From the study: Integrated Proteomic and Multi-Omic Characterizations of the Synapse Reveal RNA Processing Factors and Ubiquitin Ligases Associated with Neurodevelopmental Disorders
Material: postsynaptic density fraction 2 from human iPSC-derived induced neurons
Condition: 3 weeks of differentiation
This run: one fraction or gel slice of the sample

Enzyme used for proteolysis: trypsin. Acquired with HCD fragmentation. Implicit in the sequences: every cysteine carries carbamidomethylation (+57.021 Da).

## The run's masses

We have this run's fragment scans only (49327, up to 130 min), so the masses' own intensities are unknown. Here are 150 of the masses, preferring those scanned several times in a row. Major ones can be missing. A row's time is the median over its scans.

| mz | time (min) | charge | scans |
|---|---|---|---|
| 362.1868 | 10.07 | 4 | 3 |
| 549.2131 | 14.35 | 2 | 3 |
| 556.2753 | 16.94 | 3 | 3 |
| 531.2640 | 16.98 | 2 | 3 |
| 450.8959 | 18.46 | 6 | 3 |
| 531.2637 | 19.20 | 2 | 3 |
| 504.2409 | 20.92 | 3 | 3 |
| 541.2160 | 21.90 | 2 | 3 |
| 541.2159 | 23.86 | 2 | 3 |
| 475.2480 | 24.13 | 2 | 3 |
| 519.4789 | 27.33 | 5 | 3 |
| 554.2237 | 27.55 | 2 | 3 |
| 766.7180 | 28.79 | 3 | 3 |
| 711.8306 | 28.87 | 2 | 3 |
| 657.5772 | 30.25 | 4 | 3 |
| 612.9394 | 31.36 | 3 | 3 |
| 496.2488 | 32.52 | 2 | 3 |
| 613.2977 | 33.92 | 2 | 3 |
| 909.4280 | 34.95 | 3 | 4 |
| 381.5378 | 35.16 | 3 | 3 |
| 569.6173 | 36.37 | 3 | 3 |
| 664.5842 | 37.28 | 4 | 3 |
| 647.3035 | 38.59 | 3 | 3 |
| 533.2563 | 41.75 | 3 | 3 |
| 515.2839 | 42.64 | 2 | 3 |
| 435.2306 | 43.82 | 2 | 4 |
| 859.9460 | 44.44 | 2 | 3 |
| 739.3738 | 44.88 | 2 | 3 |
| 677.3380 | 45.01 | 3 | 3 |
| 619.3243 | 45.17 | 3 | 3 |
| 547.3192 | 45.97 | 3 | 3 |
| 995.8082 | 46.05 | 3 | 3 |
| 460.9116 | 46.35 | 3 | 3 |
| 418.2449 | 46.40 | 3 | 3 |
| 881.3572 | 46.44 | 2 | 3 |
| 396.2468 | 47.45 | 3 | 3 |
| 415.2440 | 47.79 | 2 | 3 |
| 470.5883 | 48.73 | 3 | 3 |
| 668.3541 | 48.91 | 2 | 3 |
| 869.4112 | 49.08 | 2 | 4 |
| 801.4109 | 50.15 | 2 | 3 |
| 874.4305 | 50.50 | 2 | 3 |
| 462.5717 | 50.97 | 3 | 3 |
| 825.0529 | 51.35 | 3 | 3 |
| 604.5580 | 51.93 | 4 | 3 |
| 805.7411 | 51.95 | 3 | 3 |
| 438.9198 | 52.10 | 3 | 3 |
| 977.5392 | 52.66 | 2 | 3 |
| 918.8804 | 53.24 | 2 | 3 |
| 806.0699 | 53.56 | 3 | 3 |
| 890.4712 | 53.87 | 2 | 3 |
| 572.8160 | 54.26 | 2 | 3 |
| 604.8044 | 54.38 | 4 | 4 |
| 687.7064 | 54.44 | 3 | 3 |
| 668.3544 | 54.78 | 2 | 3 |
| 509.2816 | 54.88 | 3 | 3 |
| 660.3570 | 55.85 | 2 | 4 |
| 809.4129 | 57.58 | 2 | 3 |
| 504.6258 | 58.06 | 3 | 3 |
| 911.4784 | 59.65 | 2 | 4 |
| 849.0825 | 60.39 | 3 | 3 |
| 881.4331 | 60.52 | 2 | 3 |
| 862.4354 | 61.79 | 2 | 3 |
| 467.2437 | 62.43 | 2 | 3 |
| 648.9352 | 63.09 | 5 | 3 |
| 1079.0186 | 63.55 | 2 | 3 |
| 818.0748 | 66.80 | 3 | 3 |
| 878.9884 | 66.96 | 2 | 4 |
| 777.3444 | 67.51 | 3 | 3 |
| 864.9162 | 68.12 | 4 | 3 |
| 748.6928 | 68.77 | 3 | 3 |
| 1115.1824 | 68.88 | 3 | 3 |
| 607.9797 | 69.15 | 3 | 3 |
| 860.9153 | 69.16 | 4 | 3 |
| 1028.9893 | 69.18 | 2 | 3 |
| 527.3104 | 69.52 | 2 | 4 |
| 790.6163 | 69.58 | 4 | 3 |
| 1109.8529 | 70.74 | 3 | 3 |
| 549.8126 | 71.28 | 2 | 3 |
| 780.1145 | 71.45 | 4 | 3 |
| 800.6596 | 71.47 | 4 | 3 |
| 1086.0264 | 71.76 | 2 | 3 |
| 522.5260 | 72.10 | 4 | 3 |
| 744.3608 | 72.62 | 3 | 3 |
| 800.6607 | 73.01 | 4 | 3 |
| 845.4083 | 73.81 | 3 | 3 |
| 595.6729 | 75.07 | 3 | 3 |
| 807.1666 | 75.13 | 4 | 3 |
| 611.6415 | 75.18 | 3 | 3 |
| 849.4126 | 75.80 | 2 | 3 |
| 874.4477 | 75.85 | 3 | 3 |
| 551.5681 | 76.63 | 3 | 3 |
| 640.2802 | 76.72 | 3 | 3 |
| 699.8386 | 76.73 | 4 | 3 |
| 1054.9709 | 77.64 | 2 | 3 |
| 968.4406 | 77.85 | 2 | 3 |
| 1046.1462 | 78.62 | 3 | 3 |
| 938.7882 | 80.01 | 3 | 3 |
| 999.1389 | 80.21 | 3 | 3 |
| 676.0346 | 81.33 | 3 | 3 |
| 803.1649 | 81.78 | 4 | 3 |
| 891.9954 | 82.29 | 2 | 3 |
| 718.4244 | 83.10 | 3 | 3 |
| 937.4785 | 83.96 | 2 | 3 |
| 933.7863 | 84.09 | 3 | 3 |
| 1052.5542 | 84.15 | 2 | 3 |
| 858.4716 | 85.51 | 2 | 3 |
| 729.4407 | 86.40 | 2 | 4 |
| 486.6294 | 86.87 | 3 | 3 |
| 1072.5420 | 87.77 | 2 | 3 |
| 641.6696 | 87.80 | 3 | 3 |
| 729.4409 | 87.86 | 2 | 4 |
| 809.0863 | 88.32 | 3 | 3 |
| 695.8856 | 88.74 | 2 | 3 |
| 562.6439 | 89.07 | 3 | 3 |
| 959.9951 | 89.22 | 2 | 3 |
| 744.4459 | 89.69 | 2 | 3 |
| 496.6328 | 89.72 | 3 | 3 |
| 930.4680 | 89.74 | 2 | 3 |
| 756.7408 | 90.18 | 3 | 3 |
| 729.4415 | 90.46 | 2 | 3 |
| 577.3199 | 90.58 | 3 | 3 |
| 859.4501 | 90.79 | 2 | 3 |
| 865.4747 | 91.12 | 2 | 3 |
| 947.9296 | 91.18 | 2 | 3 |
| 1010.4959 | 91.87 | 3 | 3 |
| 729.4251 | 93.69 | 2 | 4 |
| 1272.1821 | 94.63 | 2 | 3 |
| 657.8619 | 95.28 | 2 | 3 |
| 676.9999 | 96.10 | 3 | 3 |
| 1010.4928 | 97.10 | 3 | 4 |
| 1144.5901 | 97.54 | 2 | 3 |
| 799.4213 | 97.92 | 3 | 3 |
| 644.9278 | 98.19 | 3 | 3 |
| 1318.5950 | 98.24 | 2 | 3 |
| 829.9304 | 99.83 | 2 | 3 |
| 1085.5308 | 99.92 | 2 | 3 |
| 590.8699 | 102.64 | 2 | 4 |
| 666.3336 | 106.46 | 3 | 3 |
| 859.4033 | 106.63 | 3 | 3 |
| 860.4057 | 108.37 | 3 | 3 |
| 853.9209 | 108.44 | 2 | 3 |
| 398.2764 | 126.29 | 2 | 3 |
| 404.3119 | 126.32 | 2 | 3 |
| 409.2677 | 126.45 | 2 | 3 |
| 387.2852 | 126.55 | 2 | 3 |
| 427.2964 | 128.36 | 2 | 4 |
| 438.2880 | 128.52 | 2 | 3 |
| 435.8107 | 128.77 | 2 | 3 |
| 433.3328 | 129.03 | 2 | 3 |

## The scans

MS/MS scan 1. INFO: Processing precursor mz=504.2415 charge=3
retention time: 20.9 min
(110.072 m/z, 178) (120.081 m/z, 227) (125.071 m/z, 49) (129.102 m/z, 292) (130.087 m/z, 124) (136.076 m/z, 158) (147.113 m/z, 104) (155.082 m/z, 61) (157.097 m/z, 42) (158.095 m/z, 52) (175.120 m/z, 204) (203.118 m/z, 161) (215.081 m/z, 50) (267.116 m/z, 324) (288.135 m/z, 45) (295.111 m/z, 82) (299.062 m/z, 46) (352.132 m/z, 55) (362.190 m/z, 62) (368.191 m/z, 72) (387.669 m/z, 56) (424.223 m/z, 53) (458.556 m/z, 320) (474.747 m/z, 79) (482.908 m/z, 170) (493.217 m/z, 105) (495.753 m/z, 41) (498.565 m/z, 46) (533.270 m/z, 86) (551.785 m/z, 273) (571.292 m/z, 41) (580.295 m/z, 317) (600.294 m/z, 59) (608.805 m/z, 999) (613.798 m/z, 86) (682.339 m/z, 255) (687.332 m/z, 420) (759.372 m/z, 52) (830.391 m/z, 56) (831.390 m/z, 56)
Call: M[+15.9949]FGGPGTASRPSSSR
Reliability: 99%
Other possibilities: none
From: Vimentin (VIM, P08670)
Explained peaks:
(110.072 m/z, 178) [?] (120.081 m/z, 227) [Imm-F] (125.071 m/z, 49) [?] (129.102 m/z, 292) [?] (130.087 m/z, 124) [?] (136.076 m/z, 158) [?] (147.113 m/z, 104) [?] (155.082 m/z, 61) [int GP] (157.097 m/z, 42) [?] (158.095 m/z, 52) [y1-17] (175.120 m/z, 204) [y1] (203.118 m/z, 161) [?] (215.081 m/z, 50) [?] (267.116 m/z, 324) [a2] (288.135 m/z, 45) [b3-64] (295.111 m/z, 82) [b2] (299.062 m/z, 46) [?] (352.132 m/z, 55) [b3] (362.190 m/z, 62) [?] (368.191 m/z, 72) [?] (387.669 m/z, 56) [?] (424.223 m/z, 53) [y8(2+)] (458.556 m/z, 320) [?] (474.747 m/z, 79) [y9(2+)] (482.908 m/z, 170) [precursor-64(3+)] (493.217 m/z, 105) [?] (495.753 m/z, 41) [?] (498.565 m/z, 46) [precursor-17(3+)] (533.270 m/z, 86) [y5] (551.785 m/z, 273) [y11(2+)] (571.292 m/z, 41) [y12-18(2+)] (580.295 m/z, 317) [y12(2+)] (600.294 m/z, 59) [y13-17(2+)] (608.805 m/z, 999) [y13(2+)] (613.798 m/z, 86) [?] (682.339 m/z, 255) [y14(2+)] (687.332 m/z, 420) [?] (759.372 m/z, 52) [y7-17] (830.391 m/z, 56) [?] (831.390 m/z, 56) [?]

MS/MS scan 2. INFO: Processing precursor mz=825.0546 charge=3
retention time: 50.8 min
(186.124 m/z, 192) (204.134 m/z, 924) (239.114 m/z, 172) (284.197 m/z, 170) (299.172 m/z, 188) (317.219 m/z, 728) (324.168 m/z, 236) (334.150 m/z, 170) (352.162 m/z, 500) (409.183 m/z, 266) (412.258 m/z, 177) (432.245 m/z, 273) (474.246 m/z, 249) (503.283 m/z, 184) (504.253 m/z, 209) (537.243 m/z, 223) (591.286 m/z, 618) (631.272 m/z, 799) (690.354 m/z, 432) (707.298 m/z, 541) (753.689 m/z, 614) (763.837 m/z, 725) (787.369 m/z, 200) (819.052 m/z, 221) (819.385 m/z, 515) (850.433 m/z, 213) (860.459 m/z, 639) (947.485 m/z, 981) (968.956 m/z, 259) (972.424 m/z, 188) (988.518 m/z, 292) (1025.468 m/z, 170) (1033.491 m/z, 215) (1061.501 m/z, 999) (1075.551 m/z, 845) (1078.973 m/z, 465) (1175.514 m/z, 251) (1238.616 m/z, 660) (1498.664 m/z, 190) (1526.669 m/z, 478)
Call: [+42.0106]-ATHGQTCARPMCIPPSYADLGK
Reliability: 99%
Other possibilities: none
From: Non-selective voltage-gated ion channel VDAC2 (VDAC2, P45880)
Explained peaks:
(186.124 m/z, 192) [y2-18] (204.134 m/z, 924) [y2] (239.114 m/z, 172) [int TH] (284.197 m/z, 170) [?] (299.172 m/z, 188) [?] (317.219 m/z, 728) [y3] (324.168 m/z, 236) [a3] (334.150 m/z, 170) [b3-18] (352.162 m/z, 500) [b3] (409.183 m/z, 266) [b4] (412.258 m/z, 177) [?] (432.245 m/z, 273) [y4] (474.246 m/z, 249) [y9(2+)] (503.283 m/z, 184) [y5] (504.253 m/z, 209) [?] (537.243 m/z, 223) [b5] (591.286 m/z, 618) [?] (631.272 m/z, 799) [int PPSYAD] (690.354 m/z, 432) [?] (707.298 m/z, 541) [b12(2+)] (753.689 m/z, 614) [y20(3+)] (763.837 m/z, 725) [b13(2+)] (787.369 m/z, 200) [y21(3+)] (819.052 m/z, 221) [precursor-18(3+)] (819.385 m/z, 515) [precursor-17(3+)] (850.433 m/z, 213) [y8] (860.459 m/z, 639) [?] (947.485 m/z, 981) [y9] (968.956 m/z, 259) [y17(2+)] (972.424 m/z, 188) [?] (988.518 m/z, 292) [?] (1025.468 m/z, 170) [b9] (1033.491 m/z, 215) [?] (1061.501 m/z, 999) [y19(2+)] (1075.551 m/z, 845) [?] (1078.973 m/z, 465) [b19(2+)] (1175.514 m/z, 251) [?] (1238.616 m/z, 660) [?] (1498.664 m/z, 190) [a13] (1526.669 m/z, 478) [b13]

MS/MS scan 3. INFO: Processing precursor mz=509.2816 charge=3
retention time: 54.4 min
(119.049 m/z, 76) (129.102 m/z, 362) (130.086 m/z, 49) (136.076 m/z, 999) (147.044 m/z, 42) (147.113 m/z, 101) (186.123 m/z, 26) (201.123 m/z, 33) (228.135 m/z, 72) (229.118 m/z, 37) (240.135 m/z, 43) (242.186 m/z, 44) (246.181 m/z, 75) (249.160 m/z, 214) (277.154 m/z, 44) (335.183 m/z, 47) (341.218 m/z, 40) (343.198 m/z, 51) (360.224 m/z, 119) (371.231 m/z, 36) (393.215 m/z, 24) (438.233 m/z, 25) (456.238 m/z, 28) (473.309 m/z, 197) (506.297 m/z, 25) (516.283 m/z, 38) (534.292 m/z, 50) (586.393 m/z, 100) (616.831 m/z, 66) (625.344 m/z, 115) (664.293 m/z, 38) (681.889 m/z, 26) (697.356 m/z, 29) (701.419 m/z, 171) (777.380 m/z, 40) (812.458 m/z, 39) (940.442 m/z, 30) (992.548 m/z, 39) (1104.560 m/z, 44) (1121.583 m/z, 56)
Call: YLKEYQDLLNVK
Reliability: 99%
Other possibilities: none
From: Neurofilament light polypeptide (NEFL, P07196)
Explained peaks:
(119.049 m/z, 76) [?] (129.102 m/z, 362) [y1-18] (130.086 m/z, 49) [y1-17] (136.076 m/z, 999) [Imm-Y] (147.044 m/z, 42) [?] (147.113 m/z, 101) [y1] (186.123 m/z, 26) [?] (201.123 m/z, 33) [int DL-28] (228.135 m/z, 72) [int LN] (229.118 m/z, 37) [int DL] (240.135 m/z, 43) [?] (242.186 m/z, 44) [int LK] (246.181 m/z, 75) [y2] (249.160 m/z, 214) [a2] (277.154 m/z, 44) [b2] (335.183 m/z, 47) [?] (341.218 m/z, 40) [int LLN] (343.198 m/z, 51) [y3-17] (360.224 m/z, 119) [y3] (371.231 m/z, 36) [int LKE] (393.215 m/z, 24) [?] (438.233 m/z, 25) [?] (456.238 m/z, 28) [?] (473.309 m/z, 197) [y4] (506.297 m/z, 25) [a4] (516.283 m/z, 38) [b4-18] (534.292 m/z, 50) [b4] (586.393 m/z, 100) [y5] (616.831 m/z, 66) [y10-17(2+)] (625.344 m/z, 115) [y10(2+)] (664.293 m/z, 38) [?] (681.889 m/z, 26) [y11(2+)] (697.356 m/z, 29) [b5] (701.419 m/z, 171) [y6] (777.380 m/z, 40) [?] (812.458 m/z, 39) [y7-17] (940.442 m/z, 30) [b7] (992.548 m/z, 39) [y8] (1104.560 m/z, 44) [y9-17] (1121.583 m/z, 56) [y9]

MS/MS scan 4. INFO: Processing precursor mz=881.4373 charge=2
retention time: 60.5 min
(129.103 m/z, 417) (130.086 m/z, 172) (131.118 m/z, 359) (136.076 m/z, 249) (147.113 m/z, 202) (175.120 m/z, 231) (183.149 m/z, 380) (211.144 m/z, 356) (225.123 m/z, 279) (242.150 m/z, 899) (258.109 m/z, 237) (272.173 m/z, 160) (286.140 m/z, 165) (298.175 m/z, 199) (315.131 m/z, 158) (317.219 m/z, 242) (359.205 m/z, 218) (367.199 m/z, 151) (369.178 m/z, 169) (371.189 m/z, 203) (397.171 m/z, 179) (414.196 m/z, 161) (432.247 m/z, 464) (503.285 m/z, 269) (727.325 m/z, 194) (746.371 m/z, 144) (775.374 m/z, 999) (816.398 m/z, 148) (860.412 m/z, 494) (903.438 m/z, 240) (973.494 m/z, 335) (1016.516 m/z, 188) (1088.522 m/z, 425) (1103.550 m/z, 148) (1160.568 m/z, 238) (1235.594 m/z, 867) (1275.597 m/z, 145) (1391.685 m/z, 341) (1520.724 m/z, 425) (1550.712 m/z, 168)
Call: IQEGVFDINNEAN[+0.9840]GIK
Reliability: 99%
Other possibilities: none
From: Ras-related protein Rab-2A (RAB2A, P61019)
Explained peaks:
(129.103 m/z, 417) [y1-18] (130.086 m/z, 172) [y1-17] (131.118 m/z, 359) [?] (136.076 m/z, 249) [?] (147.113 m/z, 202) [y1] (175.120 m/z, 231) [?] (183.149 m/z, 380) [?] (211.144 m/z, 356) [?] (225.123 m/z, 279) [b2-17] (242.150 m/z, 899) [b2] (258.109 m/z, 237) [int QE] (272.173 m/z, 160) [?] (286.140 m/z, 165) [int EGV] (298.175 m/z, 199) [?] (315.131 m/z, 158) [int QEG] (317.219 m/z, 242) [y3] (359.205 m/z, 218) [?] (367.199 m/z, 151) [?] (369.178 m/z, 169) [?] (371.189 m/z, 203) [b3] (397.171 m/z, 179) [?] (414.196 m/z, 161) [int QEGV] (432.247 m/z, 464) [y4] (503.285 m/z, 269) [y5] (727.325 m/z, 194) [?] (746.371 m/z, 144) [y7] (775.374 m/z, 999) [?] (816.398 m/z, 148) [?] (860.412 m/z, 494) [y8] (903.438 m/z, 240) [?] (973.494 m/z, 335) [y9] (1016.516 m/z, 188) [b9] (1088.522 m/z, 425) [y10] (1103.550 m/z, 148) [?] (1160.568 m/z, 238) [?] (1235.594 m/z, 867) [y11] (1275.597 m/z, 145) [?] (1391.685 m/z, 341) [y13] (1520.724 m/z, 425) [y14] (1550.712 m/z, 168) [?]

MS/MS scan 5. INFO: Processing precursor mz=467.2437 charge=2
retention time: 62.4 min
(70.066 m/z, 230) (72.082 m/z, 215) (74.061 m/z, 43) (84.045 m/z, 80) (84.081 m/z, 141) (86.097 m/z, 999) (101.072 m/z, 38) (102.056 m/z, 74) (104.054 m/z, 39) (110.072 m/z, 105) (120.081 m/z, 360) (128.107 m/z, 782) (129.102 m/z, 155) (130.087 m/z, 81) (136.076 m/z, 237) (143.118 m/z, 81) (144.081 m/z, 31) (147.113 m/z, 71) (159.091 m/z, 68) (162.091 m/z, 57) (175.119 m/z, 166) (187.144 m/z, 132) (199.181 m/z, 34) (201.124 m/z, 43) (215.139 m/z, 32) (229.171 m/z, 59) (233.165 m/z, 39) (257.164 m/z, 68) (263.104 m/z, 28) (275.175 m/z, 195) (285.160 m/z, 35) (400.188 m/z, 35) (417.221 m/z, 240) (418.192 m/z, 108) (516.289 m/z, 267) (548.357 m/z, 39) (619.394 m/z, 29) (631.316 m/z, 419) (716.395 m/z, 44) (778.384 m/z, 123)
Call: [+42.0106]-LFDVGGQR
Reliability: 85%
Other possibilities: none
From: Guanine nucleotide-binding protein G(o) subunit alpha (GNAO1, P09471)
Explained peaks:
(70.066 m/z, 230) [?] (72.082 m/z, 215) [Imm-V] (74.061 m/z, 43) [?] (84.045 m/z, 80) [Imm-Q-17] (84.081 m/z, 141) [?] (86.097 m/z, 999) [Imm-L/I] (101.072 m/z, 38) [Imm-Q] (102.056 m/z, 74) [?] (104.054 m/z, 39) [?] (110.072 m/z, 105) [?] (120.081 m/z, 360) [Imm-F] (128.107 m/z, 782) [a1] (129.102 m/z, 155) [?] (130.087 m/z, 81) [?] (136.076 m/z, 237) [?] (143.118 m/z, 81) [?] (144.081 m/z, 31) [?] (147.113 m/z, 71) [?] (159.091 m/z, 68) [?] (162.091 m/z, 57) [?] (175.119 m/z, 166) [y1] (187.144 m/z, 132) [?] (199.181 m/z, 34) [?] (201.124 m/z, 43) [?] (215.139 m/z, 32) [?] (229.171 m/z, 59) [?] (233.165 m/z, 39) [?] (257.164 m/z, 68) [?] (263.104 m/z, 28) [int FD] (275.175 m/z, 195) [a2] (285.160 m/z, 35) [b2-18] (400.188 m/z, 35) [b3-18] (417.221 m/z, 240) [y4] (418.192 m/z, 108) [?] (516.289 m/z, 267) [y5] (548.357 m/z, 39) [?] (619.394 m/z, 29) [?] (631.316 m/z, 419) [?] (716.395 m/z, 44) [?] (778.384 m/z, 123) [y7]

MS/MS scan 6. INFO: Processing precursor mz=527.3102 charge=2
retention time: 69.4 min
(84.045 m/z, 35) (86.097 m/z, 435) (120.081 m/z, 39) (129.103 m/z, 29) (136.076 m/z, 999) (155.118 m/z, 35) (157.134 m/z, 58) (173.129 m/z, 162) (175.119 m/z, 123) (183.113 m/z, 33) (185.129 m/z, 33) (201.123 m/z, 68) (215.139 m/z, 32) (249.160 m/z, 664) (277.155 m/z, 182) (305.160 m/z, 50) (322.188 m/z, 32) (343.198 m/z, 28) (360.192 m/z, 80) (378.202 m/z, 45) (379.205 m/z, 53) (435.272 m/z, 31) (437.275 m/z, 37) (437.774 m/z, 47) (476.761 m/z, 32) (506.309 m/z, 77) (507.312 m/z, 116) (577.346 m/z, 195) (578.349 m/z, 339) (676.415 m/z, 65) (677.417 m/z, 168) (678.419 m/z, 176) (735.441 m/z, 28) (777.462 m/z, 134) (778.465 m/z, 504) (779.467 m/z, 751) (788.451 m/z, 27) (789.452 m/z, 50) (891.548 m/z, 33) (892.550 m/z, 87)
Call: YLTVAAIFR
Reliability: 99%
Other possibilities: none
From: Tubulin beta-2A chain (TUBB2A, Q13885) (or a close relative)
Explained peaks:
(84.045 m/z, 35) [?] (86.097 m/z, 435) [Imm-L/I] (120.081 m/z, 39) [Imm-F] (129.103 m/z, 29) [?] (136.076 m/z, 999) [Imm-Y] (155.118 m/z, 35) [?] (157.134 m/z, 58) [int AI-28] (173.129 m/z, 162) [int TV-28] (175.119 m/z, 123) [y1] (183.113 m/z, 33) [int TV-18] (185.129 m/z, 33) [int AI] (201.123 m/z, 68) [int TV] (215.139 m/z, 32) [int LT] (249.160 m/z, 664) [a2] (277.155 m/z, 182) [b2] (305.160 m/z, 50) [y2-17] (322.188 m/z, 32) [y2] (343.198 m/z, 28) [int TVAA] (360.192 m/z, 80) [b3-18] (378.202 m/z, 45) [b3] (379.205 m/z, 53) [?] (435.272 m/z, 31) [y3] (437.275 m/z, 37) [?] (437.774 m/z, 47) [?] (476.761 m/z, 32) [?] (506.309 m/z, 77) [y4] (507.312 m/z, 116) [?] (577.346 m/z, 195) [y5] (578.349 m/z, 339) [?] (676.415 m/z, 65) [y6] (677.417 m/z, 168) [?] (678.419 m/z, 176) [?] (735.441 m/z, 28) [?] (777.462 m/z, 134) [y7] (778.465 m/z, 504) [?] (779.467 m/z, 751) [?] (788.451 m/z, 27) [?] (789.452 m/z, 50) [?] (891.548 m/z, 33) [?] (892.550 m/z, 87) [?]

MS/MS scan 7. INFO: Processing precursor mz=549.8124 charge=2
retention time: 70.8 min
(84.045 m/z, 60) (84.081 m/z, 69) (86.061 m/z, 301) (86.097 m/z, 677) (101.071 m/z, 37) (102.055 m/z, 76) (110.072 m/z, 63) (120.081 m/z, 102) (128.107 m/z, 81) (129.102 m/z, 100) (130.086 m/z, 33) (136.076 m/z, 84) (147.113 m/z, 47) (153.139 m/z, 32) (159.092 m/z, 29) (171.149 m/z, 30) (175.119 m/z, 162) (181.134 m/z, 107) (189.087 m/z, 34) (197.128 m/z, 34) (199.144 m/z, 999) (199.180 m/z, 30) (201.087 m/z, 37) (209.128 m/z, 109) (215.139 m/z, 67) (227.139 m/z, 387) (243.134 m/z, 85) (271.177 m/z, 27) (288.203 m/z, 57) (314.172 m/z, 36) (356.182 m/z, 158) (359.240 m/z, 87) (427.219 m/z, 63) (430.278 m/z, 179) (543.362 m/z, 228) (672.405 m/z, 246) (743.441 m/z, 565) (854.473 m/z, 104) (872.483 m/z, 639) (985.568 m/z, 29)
Call: [+42.0106]-ALEAELAALR
Reliability: 80%
Other possibilities: none
From: Alpha-internexin (INA, Q16352), if the peptide is right
Explained peaks:
(84.045 m/z, 60) [Imm-E-18] (84.081 m/z, 69) [?] (86.061 m/z, 301) [a1] (86.097 m/z, 677) [Imm-L/I] (101.071 m/z, 37) [?] (102.055 m/z, 76) [Imm-E] (110.072 m/z, 63) [?] (120.081 m/z, 102) [?] (128.107 m/z, 81) [?] (129.102 m/z, 100) [?] (130.086 m/z, 33) [?] (136.076 m/z, 84) [?] (147.113 m/z, 47) [?] (153.139 m/z, 32) [?] (159.092 m/z, 29) [?] (171.149 m/z, 30) [?] (175.119 m/z, 162) [y1] (181.134 m/z, 107) [?] (189.087 m/z, 34) [?] (197.128 m/z, 34) [?] (199.144 m/z, 999) [a2] (199.180 m/z, 30) [?] (201.087 m/z, 37) [int EA] (209.128 m/z, 109) [b2-18] (215.139 m/z, 67) [int LE-28] (227.139 m/z, 387) [b2] (243.134 m/z, 85) [int LE] (271.177 m/z, 27) [y2-17] (288.203 m/z, 57) [y2] (314.172 m/z, 36) [int LEA] (356.182 m/z, 158) [b3] (359.240 m/z, 87) [y3] (427.219 m/z, 63) [b4] (430.278 m/z, 179) [y4] (543.362 m/z, 228) [y5] (672.405 m/z, 246) [y6] (743.441 m/z, 565) [y7] (854.473 m/z, 104) [y8-18] (872.483 m/z, 639) [y8] (985.568 m/z, 29) [y9]

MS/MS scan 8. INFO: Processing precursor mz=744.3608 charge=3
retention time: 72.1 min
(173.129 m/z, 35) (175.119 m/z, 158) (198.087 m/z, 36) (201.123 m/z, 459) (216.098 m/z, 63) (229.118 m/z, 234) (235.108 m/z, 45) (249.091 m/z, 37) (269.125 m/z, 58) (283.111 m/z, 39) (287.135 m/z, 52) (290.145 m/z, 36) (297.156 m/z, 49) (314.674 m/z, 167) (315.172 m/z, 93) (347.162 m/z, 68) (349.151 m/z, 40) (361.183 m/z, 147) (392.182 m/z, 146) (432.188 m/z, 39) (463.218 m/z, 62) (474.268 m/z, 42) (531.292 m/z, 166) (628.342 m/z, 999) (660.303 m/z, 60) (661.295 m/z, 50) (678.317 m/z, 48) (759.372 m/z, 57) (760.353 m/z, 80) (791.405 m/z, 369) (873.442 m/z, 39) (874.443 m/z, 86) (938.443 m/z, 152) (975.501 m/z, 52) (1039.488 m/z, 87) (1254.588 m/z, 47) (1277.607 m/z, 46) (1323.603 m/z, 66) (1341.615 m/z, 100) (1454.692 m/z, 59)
Call: DLYANTVLSGGTTM[+15.9949]YPGIADR
Reliability: 50%
Other possibilities: DLYANTVLSGGTTM[+15.9949]YPGLADR (50%)
Mass alone cannot separate the I and L versions.
From: Actin, cytoplasmic 1 (ACTB, P60709) (or a close relative)
Explained peaks, taking the likeliest candidate:
(173.129 m/z, 35) [?] (175.119 m/z, 158) [y1] (198.087 m/z, 36) [int NT-18] (201.123 m/z, 459) [a2] (216.098 m/z, 63) [int NT] (229.118 m/z, 234) [b2] (235.108 m/z, 45) [int YA] (249.091 m/z, 37) [int TM[+15.9949]] (269.125 m/z, 58) [int ANT-18] (283.111 m/z, 39) [?] (287.135 m/z, 52) [int ANT] (290.145 m/z, 36) [y2] (297.156 m/z, 49) [?] (314.674 m/z, 167) [y6(2+)] (315.172 m/z, 93) [?] (347.162 m/z, 68) [?] (349.151 m/z, 40) [int YAN] (361.183 m/z, 147) [y3] (392.182 m/z, 146) [b3] (432.188 m/z, 39) [?] (463.218 m/z, 62) [b4] (474.268 m/z, 42) [y4] (531.292 m/z, 166) [y5] (628.342 m/z, 999) [y6] (660.303 m/z, 60) [b6-18] (661.295 m/z, 50) [?] (678.317 m/z, 48) [b6] (759.372 m/z, 57) [b7-18] (760.353 m/z, 80) [b7-17] (791.405 m/z, 369) [y7] (873.442 m/z, 39) [b8-17] (874.443 m/z, 86) [y8-64] (938.443 m/z, 152) [y8] (975.501 m/z, 52) [?] (1039.488 m/z, 87) [y9] (1254.588 m/z, 47) [y12] (1277.607 m/z, 46) [y13-64] (1323.603 m/z, 66) [y13-18] (1341.615 m/z, 100) [y13] (1454.692 m/z, 59) [y14]

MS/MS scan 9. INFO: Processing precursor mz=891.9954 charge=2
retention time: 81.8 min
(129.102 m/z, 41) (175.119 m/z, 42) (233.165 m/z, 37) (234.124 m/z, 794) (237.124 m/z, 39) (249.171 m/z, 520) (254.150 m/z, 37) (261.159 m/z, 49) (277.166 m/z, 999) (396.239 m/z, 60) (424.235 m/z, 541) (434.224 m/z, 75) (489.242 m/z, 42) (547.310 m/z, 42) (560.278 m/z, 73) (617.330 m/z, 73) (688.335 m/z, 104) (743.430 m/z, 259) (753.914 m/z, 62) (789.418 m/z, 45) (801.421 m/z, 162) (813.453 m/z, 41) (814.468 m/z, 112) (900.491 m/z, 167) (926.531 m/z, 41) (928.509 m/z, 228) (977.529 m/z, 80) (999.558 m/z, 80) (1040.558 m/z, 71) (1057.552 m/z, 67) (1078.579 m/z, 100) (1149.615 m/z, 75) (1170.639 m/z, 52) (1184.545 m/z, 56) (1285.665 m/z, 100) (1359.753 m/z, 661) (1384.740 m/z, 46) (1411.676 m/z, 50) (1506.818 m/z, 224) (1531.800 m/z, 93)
Call: [+26.0157]-IHFPLATYAPVISAEK
Reliability: 80%
Other possibilities: none
From: Tubulin alpha-1A chain (TUBA1A, Q71U36) (or a close relative), if the peptide is right
Explained peaks:
(129.102 m/z, 41) [y1-18] (175.119 m/z, 42) [?] (233.165 m/z, 37) [?] (234.124 m/z, 794) [?] (237.124 m/z, 39) [?] (249.171 m/z, 520) [a2] (254.150 m/z, 37) [?] (261.159 m/z, 49) [?] (277.166 m/z, 999) [b2] (396.239 m/z, 60) [a3] (424.235 m/z, 541) [b3] (434.224 m/z, 75) [y4] (489.242 m/z, 42) [?] (547.310 m/z, 42) [y5] (560.278 m/z, 73) [?] (617.330 m/z, 73) [int PLATYA] (688.335 m/z, 104) [?] (743.430 m/z, 259) [y7] (753.914 m/z, 62) [y14(2+)] (789.418 m/z, 45) [?] (801.421 m/z, 162) [?] (813.453 m/z, 41) [?] (814.468 m/z, 112) [y8] (900.491 m/z, 167) [?] (926.531 m/z, 41) [?] (928.509 m/z, 228) [?] (977.529 m/z, 80) [y9] (999.558 m/z, 80) [?] (1040.558 m/z, 71) [b9] (1057.552 m/z, 67) [?] (1078.579 m/z, 100) [y10] (1149.615 m/z, 75) [y11] (1170.639 m/z, 52) [?] (1184.545 m/z, 56) [?] (1285.665 m/z, 100) [?] (1359.753 m/z, 661) [y13] (1384.740 m/z, 46) [?] (1411.676 m/z, 50) [?] (1506.818 m/z, 224) [y14] (1531.800 m/z, 93) [?]

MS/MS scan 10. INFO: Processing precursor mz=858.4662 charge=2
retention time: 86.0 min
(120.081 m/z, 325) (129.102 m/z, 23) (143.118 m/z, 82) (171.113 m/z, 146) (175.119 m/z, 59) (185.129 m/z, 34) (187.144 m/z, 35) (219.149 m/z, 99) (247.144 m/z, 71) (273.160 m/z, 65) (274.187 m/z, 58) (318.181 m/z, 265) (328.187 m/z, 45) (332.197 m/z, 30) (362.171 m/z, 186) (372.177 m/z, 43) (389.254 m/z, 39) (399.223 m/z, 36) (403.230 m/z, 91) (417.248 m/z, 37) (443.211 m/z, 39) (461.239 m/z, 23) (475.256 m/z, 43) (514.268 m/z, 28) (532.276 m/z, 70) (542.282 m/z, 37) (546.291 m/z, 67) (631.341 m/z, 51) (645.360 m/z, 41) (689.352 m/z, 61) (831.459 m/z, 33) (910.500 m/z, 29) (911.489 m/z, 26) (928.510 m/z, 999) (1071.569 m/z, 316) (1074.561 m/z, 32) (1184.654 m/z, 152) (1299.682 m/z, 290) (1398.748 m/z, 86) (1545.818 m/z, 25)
Call: AVFVDLEPTVIDEIR
Reliability: 99%
Other possibilities: none
From: Tubulin alpha-4A chain (TUBA4A, P68366)
Explained peaks:
(120.081 m/z, 325) [Imm-F] (129.102 m/z, 23) [?] (143.118 m/z, 82) [a2] (171.113 m/z, 146) [b2] (175.119 m/z, 59) [y1] (185.129 m/z, 34) [?] (187.144 m/z, 35) [?] (219.149 m/z, 99) [int VF-28] (247.144 m/z, 71) [int VF] (273.160 m/z, 65) [?] (274.187 m/z, 58) [?] (318.181 m/z, 265) [b3] (328.187 m/z, 45) [int VDL] (332.197 m/z, 30) [?] (362.171 m/z, 186) [int FVD] (372.177 m/z, 43) [?] (389.254 m/z, 39) [a4] (399.223 m/z, 36) [?] (403.230 m/z, 91) [?] (417.248 m/z, 37) [b4] (443.211 m/z, 39) [?] (461.239 m/z, 23) [int VFVD] (475.256 m/z, 43) [int FVDL] (514.268 m/z, 28) [b5-18] (532.276 m/z, 70) [b5] (542.282 m/z, 37) [?] (546.291 m/z, 67) [?] (631.341 m/z, 51) [?] (645.360 m/z, 41) [b6] (689.352 m/z, 61) [?] (831.459 m/z, 33) [?] (910.500 m/z, 29) [?] (911.489 m/z, 26) [?] (928.510 m/z, 999) [?] (1071.569 m/z, 316) [b10] (1074.561 m/z, 32) [?] (1184.654 m/z, 152) [b11] (1299.682 m/z, 290) [b12] (1398.748 m/z, 86) [y12] (1545.818 m/z, 25) [y13]

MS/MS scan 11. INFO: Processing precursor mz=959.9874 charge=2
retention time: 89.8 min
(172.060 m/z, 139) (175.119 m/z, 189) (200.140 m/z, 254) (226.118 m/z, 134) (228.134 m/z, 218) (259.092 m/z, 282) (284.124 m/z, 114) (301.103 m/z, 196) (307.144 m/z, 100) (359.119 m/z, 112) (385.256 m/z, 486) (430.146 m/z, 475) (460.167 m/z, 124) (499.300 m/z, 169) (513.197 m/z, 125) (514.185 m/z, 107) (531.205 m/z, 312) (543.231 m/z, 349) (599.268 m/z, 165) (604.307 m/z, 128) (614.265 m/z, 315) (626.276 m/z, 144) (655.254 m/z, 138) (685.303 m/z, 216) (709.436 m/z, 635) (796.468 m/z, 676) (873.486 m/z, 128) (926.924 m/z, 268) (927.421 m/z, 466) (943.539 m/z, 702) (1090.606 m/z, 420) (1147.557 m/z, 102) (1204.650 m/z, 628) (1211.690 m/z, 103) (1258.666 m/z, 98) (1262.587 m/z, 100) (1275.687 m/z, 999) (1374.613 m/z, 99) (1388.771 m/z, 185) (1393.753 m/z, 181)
Call: ATENDIANFFSPLNPIR
Reliability: 99%
Other possibilities: none
From: Heterogeneous nuclear ribonucleoprotein H3 (HNRNPH3, P31942)
Explained peaks:
(172.060 m/z, 139) [?] (175.119 m/z, 189) [y1] (200.140 m/z, 254) [int LN-28] (226.118 m/z, 134) [?] (228.134 m/z, 218) [int LN] (259.092 m/z, 282) [?] (284.124 m/z, 114) [b3-18] (301.103 m/z, 196) [?] (307.144 m/z, 100) [?] (359.119 m/z, 112) [int END] (385.256 m/z, 486) [y3] (430.146 m/z, 475) [?] (460.167 m/z, 124) [int TEND] (499.300 m/z, 169) [y4] (513.197 m/z, 125) [b5-18] (514.185 m/z, 107) [?] (531.205 m/z, 312) [b5] (543.231 m/z, 349) [?] (599.268 m/z, 165) [?] (604.307 m/z, 128) [?] (614.265 m/z, 315) [?] (626.276 m/z, 144) [b6-18] (655.254 m/z, 138) [?] (685.303 m/z, 216) [?] (709.436 m/z, 635) [y6] (796.468 m/z, 676) [y7] (873.486 m/z, 128) [?] (926.924 m/z, 268) [?] (927.421 m/z, 466) [?] (943.539 m/z, 702) [y8] (1090.606 m/z, 420) [y9] (1147.557 m/z, 102) [?] (1204.650 m/z, 628) [y10] (1211.690 m/z, 103) [?] (1258.666 m/z, 98) [y11-17] (1262.587 m/z, 100) [?] (1275.687 m/z, 999) [y11] (1374.613 m/z, 99) [?] (1388.771 m/z, 185) [y12] (1393.753 m/z, 181) [?]

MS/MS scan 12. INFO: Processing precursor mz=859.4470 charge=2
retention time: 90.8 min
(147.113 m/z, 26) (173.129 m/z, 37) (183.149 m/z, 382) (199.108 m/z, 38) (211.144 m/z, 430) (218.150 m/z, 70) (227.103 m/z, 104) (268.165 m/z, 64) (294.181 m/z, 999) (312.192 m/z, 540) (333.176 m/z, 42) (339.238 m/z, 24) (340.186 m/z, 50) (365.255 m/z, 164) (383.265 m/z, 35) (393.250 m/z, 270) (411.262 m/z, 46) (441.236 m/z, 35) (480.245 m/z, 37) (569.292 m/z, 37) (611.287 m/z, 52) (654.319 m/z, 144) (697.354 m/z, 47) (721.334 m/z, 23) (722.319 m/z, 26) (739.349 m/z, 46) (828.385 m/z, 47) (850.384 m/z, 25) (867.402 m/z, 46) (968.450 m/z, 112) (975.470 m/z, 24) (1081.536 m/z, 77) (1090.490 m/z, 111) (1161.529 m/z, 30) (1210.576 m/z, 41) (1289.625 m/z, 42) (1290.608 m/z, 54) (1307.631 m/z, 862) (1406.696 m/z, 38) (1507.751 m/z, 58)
Call: [+26.0157]-ALTVPELTQQMFDAK
Reliability: 90%
Other possibilities: none
From: Tubulin beta-4B chain (TUBB4B, P68371) (or a close relative)
Explained peaks:
(147.113 m/z, 26) [y1] (173.129 m/z, 37) [?] (183.149 m/z, 382) [a2] (199.108 m/z, 38) [int PE-28] (211.144 m/z, 430) [b2] (218.150 m/z, 70) [y2] (227.103 m/z, 104) [int PE] (268.165 m/z, 64) [?] (294.181 m/z, 999) [b3-18] (312.192 m/z, 540) [b3] (333.176 m/z, 42) [y3] (339.238 m/z, 24) [?] (340.186 m/z, 50) [int PEL] (365.255 m/z, 164) [?] (383.265 m/z, 35) [a4] (393.250 m/z, 270) [b4-18] (411.262 m/z, 46) [b4] (441.236 m/z, 35) [int PELT] (480.245 m/z, 37) [y4] (569.292 m/z, 37) [int PELTQ] (611.287 m/z, 52) [y5] (654.319 m/z, 144) [y11(2+)] (697.354 m/z, 47) [int PELTQQ] (721.334 m/z, 23) [y6-18] (722.319 m/z, 26) [y6-17] (739.349 m/z, 46) [y6] (828.385 m/z, 47) [?] (850.384 m/z, 25) [y7-17] (867.402 m/z, 46) [y7] (968.450 m/z, 112) [y8] (975.470 m/z, 24) [?] (1081.536 m/z, 77) [y9] (1090.490 m/z, 111) [?] (1161.529 m/z, 30) [?] (1210.576 m/z, 41) [y10] (1289.625 m/z, 42) [y11-18] (1290.608 m/z, 54) [y11-17] (1307.631 m/z, 862) [y11] (1406.696 m/z, 38) [y12] (1507.751 m/z, 58) [y13]

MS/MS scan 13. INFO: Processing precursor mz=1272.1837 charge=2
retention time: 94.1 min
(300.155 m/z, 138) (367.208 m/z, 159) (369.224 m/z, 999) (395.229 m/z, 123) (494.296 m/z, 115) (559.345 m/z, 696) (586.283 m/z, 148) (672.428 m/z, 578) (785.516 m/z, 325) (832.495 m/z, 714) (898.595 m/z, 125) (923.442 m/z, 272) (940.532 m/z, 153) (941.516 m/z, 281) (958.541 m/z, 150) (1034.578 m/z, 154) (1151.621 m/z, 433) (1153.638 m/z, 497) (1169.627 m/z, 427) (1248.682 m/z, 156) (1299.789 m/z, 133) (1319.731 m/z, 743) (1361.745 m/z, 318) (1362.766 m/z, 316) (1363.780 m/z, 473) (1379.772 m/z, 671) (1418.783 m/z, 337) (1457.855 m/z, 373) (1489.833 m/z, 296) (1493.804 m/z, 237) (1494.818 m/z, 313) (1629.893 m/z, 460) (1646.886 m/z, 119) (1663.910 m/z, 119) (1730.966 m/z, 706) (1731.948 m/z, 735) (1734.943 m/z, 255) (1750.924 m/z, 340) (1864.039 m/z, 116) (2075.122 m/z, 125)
Call: ELGLVDGQELAVADVTTPQTVLFK
Reliability: 90%
Other possibilities: none
From: NEDD8-activating enzyme E1 catalytic subunit (UBA3, Q8TBC4)
Explained peaks:
(300.155 m/z, 138) [b3] (367.208 m/z, 159) [?] (369.224 m/z, 999) [?] (395.229 m/z, 123) [b4-18] (494.296 m/z, 115) [b5-18] (559.345 m/z, 696) [?] (586.283 m/z, 148) [?] (672.428 m/z, 578) [?] (785.516 m/z, 325) [?] (832.495 m/z, 714) [y7] (898.595 m/z, 125) [?] (923.442 m/z, 272) [b9-18] (940.532 m/z, 153) [?] (941.516 m/z, 281) [?] (958.541 m/z, 150) [?] (1034.578 m/z, 154) [y9] (1151.621 m/z, 433) [?] (1153.638 m/z, 497) [?] (1169.627 m/z, 427) [?] (1248.682 m/z, 156) [y11] (1299.789 m/z, 133) [?] (1319.731 m/z, 743) [y12] (1361.745 m/z, 318) [?] (1362.766 m/z, 316) [?] (1363.780 m/z, 473) [?] (1379.772 m/z, 671) [?] (1418.783 m/z, 337) [y13] (1457.855 m/z, 373) [?] (1489.833 m/z, 296) [y14] (1493.804 m/z, 237) [?] (1494.818 m/z, 313) [?] (1629.893 m/z, 460) [?] (1646.886 m/z, 119) [?] (1663.910 m/z, 119) [?] (1730.966 m/z, 706) [?] (1731.948 m/z, 735) [y16] (1734.943 m/z, 255) [?] (1750.924 m/z, 340) [?] (1864.039 m/z, 116) [?] (2075.122 m/z, 125) [?]
Looks chimeric with: VATAQDDITGDGTTSNVLIIGELLK (2+), giving 559.345 [y5]; 586.283 [b6]; 672.428 [y6]; 785.516 [y7]; 898.595 [y8]; 1299.789 [y12]; 1457.855 [y14]; 1629.893 [y16]

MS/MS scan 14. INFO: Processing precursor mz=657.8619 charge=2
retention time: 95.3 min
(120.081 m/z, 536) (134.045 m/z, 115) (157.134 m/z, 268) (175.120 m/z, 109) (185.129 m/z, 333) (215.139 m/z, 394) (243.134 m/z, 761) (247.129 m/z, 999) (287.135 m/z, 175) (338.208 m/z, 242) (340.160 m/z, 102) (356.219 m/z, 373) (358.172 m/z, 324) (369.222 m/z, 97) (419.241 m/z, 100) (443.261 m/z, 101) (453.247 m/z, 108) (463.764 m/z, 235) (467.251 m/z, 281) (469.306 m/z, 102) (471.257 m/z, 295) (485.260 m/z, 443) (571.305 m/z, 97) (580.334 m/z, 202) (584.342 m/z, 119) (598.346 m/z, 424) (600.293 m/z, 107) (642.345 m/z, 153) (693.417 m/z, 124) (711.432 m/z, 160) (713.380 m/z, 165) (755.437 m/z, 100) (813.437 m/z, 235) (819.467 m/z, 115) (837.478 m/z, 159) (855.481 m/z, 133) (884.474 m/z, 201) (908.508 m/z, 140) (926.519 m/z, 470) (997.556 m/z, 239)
Call: ELIEIISGAAALD
Reliability: 99%
Other possibilities: none
From: ATP synthase F(1) complex subunit gamma, mitochondrial (ATP5F1C, P36542)
Explained peaks:
(120.081 m/z, 536) [?] (134.045 m/z, 115) [y1] (157.134 m/z, 268) [int AL-28] (175.120 m/z, 109) [?] (185.129 m/z, 333) [int AL] (215.139 m/z, 394) [a2] (243.134 m/z, 761) [b2] (247.129 m/z, 999) [y2] (287.135 m/z, 175) [int SGAA] (338.208 m/z, 242) [b3-18] (340.160 m/z, 102) [?] (356.219 m/z, 373) [b3] (358.172 m/z, 324) [?] (369.222 m/z, 97) [?] (419.241 m/z, 100) [?] (443.261 m/z, 101) [?] (453.247 m/z, 108) [?] (463.764 m/z, 235) [?] (467.251 m/z, 281) [b4-18] (469.306 m/z, 102) [int LIEI] (471.257 m/z, 295) [?] (485.260 m/z, 443) [b4] (571.305 m/z, 97) [?] (580.334 m/z, 202) [b5-18] (584.342 m/z, 119) [?] (598.346 m/z, 424) [b5] (600.293 m/z, 107) [?] (642.345 m/z, 153) [?] (693.417 m/z, 124) [b6-18] (711.432 m/z, 160) [b6] (713.380 m/z, 165) [?] (755.437 m/z, 100) [?] (813.437 m/z, 235) [?] (819.467 m/z, 115) [?] (837.478 m/z, 159) [b8-18] (855.481 m/z, 133) [b8] (884.474 m/z, 201) [?] (908.508 m/z, 140) [b9-18] (926.519 m/z, 470) [b9] (997.556 m/z, 239) [b10]

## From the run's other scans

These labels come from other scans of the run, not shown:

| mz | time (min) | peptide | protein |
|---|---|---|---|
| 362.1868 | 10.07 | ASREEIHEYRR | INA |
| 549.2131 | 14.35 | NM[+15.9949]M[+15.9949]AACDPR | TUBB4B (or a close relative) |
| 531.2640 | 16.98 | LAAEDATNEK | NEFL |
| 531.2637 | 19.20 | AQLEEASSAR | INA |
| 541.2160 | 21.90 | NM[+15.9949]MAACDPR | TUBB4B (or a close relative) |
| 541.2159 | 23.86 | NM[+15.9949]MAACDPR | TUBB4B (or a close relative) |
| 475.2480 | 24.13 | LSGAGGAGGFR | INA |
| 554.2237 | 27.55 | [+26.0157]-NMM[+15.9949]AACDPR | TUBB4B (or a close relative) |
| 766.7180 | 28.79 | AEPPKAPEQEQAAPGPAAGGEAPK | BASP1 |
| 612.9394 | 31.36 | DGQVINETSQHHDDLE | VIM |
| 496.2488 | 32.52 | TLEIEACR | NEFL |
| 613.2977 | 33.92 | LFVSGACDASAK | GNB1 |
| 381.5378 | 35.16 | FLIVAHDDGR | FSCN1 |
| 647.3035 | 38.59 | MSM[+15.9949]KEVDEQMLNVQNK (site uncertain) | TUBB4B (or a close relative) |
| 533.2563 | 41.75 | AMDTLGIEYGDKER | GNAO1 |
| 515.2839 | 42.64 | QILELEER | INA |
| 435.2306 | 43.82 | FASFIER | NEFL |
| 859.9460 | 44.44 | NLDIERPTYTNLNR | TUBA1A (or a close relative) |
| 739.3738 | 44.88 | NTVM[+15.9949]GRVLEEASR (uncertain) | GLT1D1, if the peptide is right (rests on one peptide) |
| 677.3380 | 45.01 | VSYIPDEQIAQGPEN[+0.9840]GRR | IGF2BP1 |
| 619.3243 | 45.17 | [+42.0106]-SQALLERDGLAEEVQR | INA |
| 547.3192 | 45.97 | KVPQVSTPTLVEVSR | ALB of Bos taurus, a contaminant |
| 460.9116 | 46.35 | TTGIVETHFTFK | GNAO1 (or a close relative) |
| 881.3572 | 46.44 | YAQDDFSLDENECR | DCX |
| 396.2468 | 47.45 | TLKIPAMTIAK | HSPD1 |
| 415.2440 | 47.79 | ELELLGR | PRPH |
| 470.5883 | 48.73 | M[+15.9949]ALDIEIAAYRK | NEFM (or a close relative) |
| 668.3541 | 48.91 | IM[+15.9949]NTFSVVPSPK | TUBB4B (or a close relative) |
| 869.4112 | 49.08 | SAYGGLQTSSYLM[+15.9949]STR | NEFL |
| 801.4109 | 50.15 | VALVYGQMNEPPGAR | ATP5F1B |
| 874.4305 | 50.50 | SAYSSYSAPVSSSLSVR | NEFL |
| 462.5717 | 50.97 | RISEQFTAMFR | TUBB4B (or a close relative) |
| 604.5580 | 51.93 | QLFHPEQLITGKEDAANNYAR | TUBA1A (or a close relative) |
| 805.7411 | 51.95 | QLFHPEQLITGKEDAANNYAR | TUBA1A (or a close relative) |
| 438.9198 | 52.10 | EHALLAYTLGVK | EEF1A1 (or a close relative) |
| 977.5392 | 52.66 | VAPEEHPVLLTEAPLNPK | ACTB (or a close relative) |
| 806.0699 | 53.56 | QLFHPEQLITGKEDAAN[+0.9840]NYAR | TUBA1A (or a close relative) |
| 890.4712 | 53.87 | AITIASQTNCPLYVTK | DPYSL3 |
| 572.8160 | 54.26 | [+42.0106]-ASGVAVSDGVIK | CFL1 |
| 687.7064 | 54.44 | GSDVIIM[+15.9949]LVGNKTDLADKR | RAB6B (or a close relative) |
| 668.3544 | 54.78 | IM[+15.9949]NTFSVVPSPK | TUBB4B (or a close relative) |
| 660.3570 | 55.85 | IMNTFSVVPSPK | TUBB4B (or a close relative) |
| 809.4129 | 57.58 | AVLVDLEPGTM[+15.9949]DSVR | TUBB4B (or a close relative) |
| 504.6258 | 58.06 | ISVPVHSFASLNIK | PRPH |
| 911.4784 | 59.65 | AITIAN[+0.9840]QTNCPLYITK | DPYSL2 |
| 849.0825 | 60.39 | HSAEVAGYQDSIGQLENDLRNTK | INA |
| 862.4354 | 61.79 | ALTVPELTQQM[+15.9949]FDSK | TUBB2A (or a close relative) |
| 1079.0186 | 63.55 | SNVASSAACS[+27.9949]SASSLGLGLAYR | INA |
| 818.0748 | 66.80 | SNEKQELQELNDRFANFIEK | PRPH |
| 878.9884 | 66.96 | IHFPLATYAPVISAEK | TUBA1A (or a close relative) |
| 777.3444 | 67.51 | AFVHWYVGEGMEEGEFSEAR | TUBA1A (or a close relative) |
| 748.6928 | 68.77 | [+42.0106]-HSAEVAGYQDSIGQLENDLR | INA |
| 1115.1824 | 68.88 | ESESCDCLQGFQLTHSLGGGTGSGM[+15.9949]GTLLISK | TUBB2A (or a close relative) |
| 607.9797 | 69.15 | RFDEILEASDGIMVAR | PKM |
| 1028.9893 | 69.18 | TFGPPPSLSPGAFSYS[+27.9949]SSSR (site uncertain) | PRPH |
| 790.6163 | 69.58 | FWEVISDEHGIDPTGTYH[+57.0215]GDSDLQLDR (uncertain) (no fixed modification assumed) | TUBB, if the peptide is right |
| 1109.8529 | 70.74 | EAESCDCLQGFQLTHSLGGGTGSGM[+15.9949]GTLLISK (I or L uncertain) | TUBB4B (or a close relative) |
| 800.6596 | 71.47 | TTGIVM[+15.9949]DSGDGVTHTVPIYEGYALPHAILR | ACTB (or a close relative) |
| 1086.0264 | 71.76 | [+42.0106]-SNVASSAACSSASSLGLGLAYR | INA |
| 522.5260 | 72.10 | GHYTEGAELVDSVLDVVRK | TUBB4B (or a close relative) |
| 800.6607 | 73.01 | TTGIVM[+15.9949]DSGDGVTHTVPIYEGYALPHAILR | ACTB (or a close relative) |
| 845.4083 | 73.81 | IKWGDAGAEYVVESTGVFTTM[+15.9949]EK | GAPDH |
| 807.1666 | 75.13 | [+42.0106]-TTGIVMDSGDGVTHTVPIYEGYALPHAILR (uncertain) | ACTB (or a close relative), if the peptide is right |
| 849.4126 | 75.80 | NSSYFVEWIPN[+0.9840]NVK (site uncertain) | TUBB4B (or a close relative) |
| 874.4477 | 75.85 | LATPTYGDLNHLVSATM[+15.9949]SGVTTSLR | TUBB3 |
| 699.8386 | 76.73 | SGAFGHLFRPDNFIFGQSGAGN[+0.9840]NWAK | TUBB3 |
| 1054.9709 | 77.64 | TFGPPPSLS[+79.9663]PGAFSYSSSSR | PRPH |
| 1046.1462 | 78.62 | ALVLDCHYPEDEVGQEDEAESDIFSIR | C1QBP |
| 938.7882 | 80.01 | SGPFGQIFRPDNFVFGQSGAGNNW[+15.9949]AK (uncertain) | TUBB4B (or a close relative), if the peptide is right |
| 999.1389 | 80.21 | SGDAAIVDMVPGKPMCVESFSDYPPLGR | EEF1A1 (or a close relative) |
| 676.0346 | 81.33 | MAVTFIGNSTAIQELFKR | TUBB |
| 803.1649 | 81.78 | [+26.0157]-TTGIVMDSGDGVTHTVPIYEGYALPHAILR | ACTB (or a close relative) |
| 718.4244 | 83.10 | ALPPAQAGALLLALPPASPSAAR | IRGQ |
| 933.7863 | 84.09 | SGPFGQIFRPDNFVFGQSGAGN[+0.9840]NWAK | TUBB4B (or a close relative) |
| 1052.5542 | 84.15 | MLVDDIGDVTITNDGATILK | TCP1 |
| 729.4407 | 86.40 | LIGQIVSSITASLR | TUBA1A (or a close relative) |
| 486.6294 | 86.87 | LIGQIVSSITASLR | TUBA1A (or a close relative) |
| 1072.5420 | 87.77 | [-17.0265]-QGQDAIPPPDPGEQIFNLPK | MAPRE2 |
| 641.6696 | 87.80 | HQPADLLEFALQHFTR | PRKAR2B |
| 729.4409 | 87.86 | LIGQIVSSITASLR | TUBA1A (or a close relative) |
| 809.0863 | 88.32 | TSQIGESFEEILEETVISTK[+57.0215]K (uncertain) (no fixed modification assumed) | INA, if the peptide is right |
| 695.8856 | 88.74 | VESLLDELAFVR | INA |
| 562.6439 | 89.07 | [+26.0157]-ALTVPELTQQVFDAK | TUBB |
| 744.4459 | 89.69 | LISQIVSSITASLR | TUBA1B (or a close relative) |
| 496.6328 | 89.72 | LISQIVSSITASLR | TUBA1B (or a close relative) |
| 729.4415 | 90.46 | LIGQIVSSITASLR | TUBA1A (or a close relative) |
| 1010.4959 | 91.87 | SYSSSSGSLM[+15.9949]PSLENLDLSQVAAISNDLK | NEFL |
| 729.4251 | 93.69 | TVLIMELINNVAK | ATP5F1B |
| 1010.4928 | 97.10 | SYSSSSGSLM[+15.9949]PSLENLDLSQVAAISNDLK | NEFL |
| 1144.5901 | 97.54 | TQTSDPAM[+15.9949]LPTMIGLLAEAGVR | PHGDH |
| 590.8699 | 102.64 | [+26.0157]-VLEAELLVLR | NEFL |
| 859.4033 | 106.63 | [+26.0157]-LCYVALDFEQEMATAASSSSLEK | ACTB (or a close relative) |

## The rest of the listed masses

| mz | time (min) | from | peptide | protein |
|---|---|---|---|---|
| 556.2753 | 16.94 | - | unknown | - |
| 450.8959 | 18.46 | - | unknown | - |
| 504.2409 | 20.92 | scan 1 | M[+15.9949]FGGPGTASRPSSSR | VIM |
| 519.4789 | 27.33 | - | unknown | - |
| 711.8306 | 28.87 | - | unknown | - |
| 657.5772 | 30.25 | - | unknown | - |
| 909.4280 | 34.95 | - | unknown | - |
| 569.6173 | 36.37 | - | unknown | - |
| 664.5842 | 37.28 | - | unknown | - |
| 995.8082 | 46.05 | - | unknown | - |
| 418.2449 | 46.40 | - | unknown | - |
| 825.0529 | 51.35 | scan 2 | [+42.0106]-ATHGQTCARPMCIPPSYADLGK | VDAC2 |
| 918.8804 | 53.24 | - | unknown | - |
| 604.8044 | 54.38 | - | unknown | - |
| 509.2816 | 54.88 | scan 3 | YLKEYQDLLNVK | NEFL |
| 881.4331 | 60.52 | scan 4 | IQEGVFDINNEAN[+0.9840]GIK | RAB2A |
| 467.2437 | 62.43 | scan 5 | [+42.0106]-LFDVGGQR | GNAO1 |
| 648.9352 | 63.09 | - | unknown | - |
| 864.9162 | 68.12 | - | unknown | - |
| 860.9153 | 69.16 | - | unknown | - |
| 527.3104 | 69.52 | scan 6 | YLTVAAIFR | TUBB2A (or a close relative) |
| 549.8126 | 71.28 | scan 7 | [+42.0106]-ALEAELAALR (uncertain) | INA, if the peptide is right |
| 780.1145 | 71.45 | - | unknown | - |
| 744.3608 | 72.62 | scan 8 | DLYANTVLSGGTTM[+15.9949]YPGIADR (I or L uncertain) | ACTB (or a close relative) |
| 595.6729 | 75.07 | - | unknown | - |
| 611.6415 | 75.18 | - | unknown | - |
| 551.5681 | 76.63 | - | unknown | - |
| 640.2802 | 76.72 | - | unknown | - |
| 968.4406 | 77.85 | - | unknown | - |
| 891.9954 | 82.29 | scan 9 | [+26.0157]-IHFPLATYAPVISAEK (uncertain) | TUBA1A (or a close relative), if the peptide is right |
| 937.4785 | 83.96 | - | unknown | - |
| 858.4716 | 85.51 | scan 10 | AVFVDLEPTVIDEIR | TUBA4A |
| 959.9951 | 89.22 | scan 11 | ATENDIANFFSPLNPIR | HNRNPH3 |
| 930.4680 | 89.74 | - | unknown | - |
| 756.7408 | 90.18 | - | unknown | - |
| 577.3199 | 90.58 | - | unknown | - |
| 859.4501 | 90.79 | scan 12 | [+26.0157]-ALTVPELTQQMFDAK | TUBB4B (or a close relative) |
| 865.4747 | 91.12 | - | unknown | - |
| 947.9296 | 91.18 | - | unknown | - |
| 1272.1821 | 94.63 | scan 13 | ELGLVDGQELAVADVTTPQTVLFK | UBA3 |
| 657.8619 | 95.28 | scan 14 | ELIEIISGAAALD | ATP5F1C |
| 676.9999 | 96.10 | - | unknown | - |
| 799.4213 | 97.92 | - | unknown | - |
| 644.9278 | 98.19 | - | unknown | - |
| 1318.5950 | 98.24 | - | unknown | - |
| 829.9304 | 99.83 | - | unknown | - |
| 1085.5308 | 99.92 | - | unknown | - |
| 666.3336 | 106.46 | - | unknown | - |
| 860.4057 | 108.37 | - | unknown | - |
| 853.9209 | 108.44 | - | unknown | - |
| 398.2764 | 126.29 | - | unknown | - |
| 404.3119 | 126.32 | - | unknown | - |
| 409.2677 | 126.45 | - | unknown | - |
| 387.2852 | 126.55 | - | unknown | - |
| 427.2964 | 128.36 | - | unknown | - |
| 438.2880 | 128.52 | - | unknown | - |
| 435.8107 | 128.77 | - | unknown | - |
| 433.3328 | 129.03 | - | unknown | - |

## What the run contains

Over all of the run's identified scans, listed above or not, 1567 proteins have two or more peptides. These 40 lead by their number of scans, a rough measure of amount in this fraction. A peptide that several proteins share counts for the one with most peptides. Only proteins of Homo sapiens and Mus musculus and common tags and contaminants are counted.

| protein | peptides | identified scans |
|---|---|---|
| Actin, cytoplasmic 1 (ACTB, P60709) | 69 | 796 |
| Tubulin alpha-1A chain (TUBA1A, Q71U36) (or a close relative) | 68 | 674 |
| Alpha-internexin (INA, Q16352) | 57 | 649 |
| Peripherin (PRPH, P41219) | 79 | 512 |
| Tubulin beta-4B chain (TUBB4B, P68371) | 50 | 455 |
| Neurofilament light polypeptide (NEFL, P07196) | 59 | 382 |
| Vimentin (VIM, P08670) | 62 | 284 |
| Tubulin beta-3 chain (TUBB3, Q13509) | 24 | 178 |
| Neuromodulin (GAP43, P17677) | 34 | 143 |
| Tubulin beta-2A chain (TUBB2A, Q13885) | 15 | 131 |
| ATP synthase F(1) complex subunit beta, mitochondrial (ATP5F1B, P06576) | 27 | 124 |
| Glyceraldehyde-3-phosphate dehydrogenase (GAPDH, P04406) | 33 | 123 |
| Neurofilament medium polypeptide (NEFM, P07197) | 50 | 122 |
| Elongation factor 1-alpha 1 (EEF1A1, P68104) (or a close relative) | 34 | 111 |
| ATP synthase F(1) complex subunit alpha, mitochondrial (ATP5F1A, P25705) | 36 | 106 |
| Albumin (ALB, P02769, Bos taurus), a common contaminant | 51 | 101 |
| Pyruvate kinase PKM (PKM, P14618) | 43 | 101 |
| Dihydropyrimidinase-related protein 3 (DPYSL3, Q14195) | 35 | 100 |
| Guanine nucleotide-binding protein G(I)/G(S)/G(T) subunit beta-1 (GNB1, P62873) | 21 | 97 |
| 60 kDa heat shock protein, mitochondrial (HSPD1, P10809) | 45 | 96 |
| Guanine nucleotide-binding protein G(o) subunit alpha (GNAO1, P09471) | 26 | 91 |
| Fascin (FSCN1, Q16658) | 35 | 84 |
| T-complex protein 1 subunit gamma (CCT3, P49368) | 37 | 79 |
| T-complex protein 1 subunit beta (CCT2, P78371) | 34 | 78 |
| Creatine kinase B-type (CKB, P12277) | 22 | 76 |
| Microtubule-associated protein 1B (MAP1B, P46821) | 44 | 75 |
| Dihydropyrimidinase-related protein 2 (DPYSL2, Q16555) | 24 | 72 |
| Dihydropyrimidinase-related protein 1 (CRMP1, Q14194) | 28 | 71 |
| Brain acid soluble protein 1 (BASP1, P80723) | 25 | 70 |
| T-complex protein 1 subunit epsilon (CCT5, P48643) | 36 | 67 |
| T-complex protein 1 subunit delta (CCT4, P50991) | 31 | 67 |
| Tubulin beta chain (TUBB, P07437) | 6 | 67 |
| T-complex protein 1 subunit alpha (TCP1, P17987) | 30 | 65 |
| Keratin, type II cytoskeletal 1 (KRT1, P04264), a common contaminant | 35 | 63 |
| Heat shock cognate 71 kDa protein (HSPA8, P11142) | 30 | 60 |
| Neuronal migration protein doublecortin (DCX, O43602) | 31 | 59 |
| Heat shock protein HSP 90-beta (HSP90AB1, P08238) | 40 | 58 |
| Serine/threonine-protein phosphatase 2A 65 kDa regulatory subunit A alpha isoform (PPP2R1A, P30153) | 30 | 57 |
| Phosphoglycerate kinase 1 (PGK1, P00558) | 28 | 57 |
| Eukaryotic initiation factor 4A-I (EIF4A1, P60842) | 25 | 57 |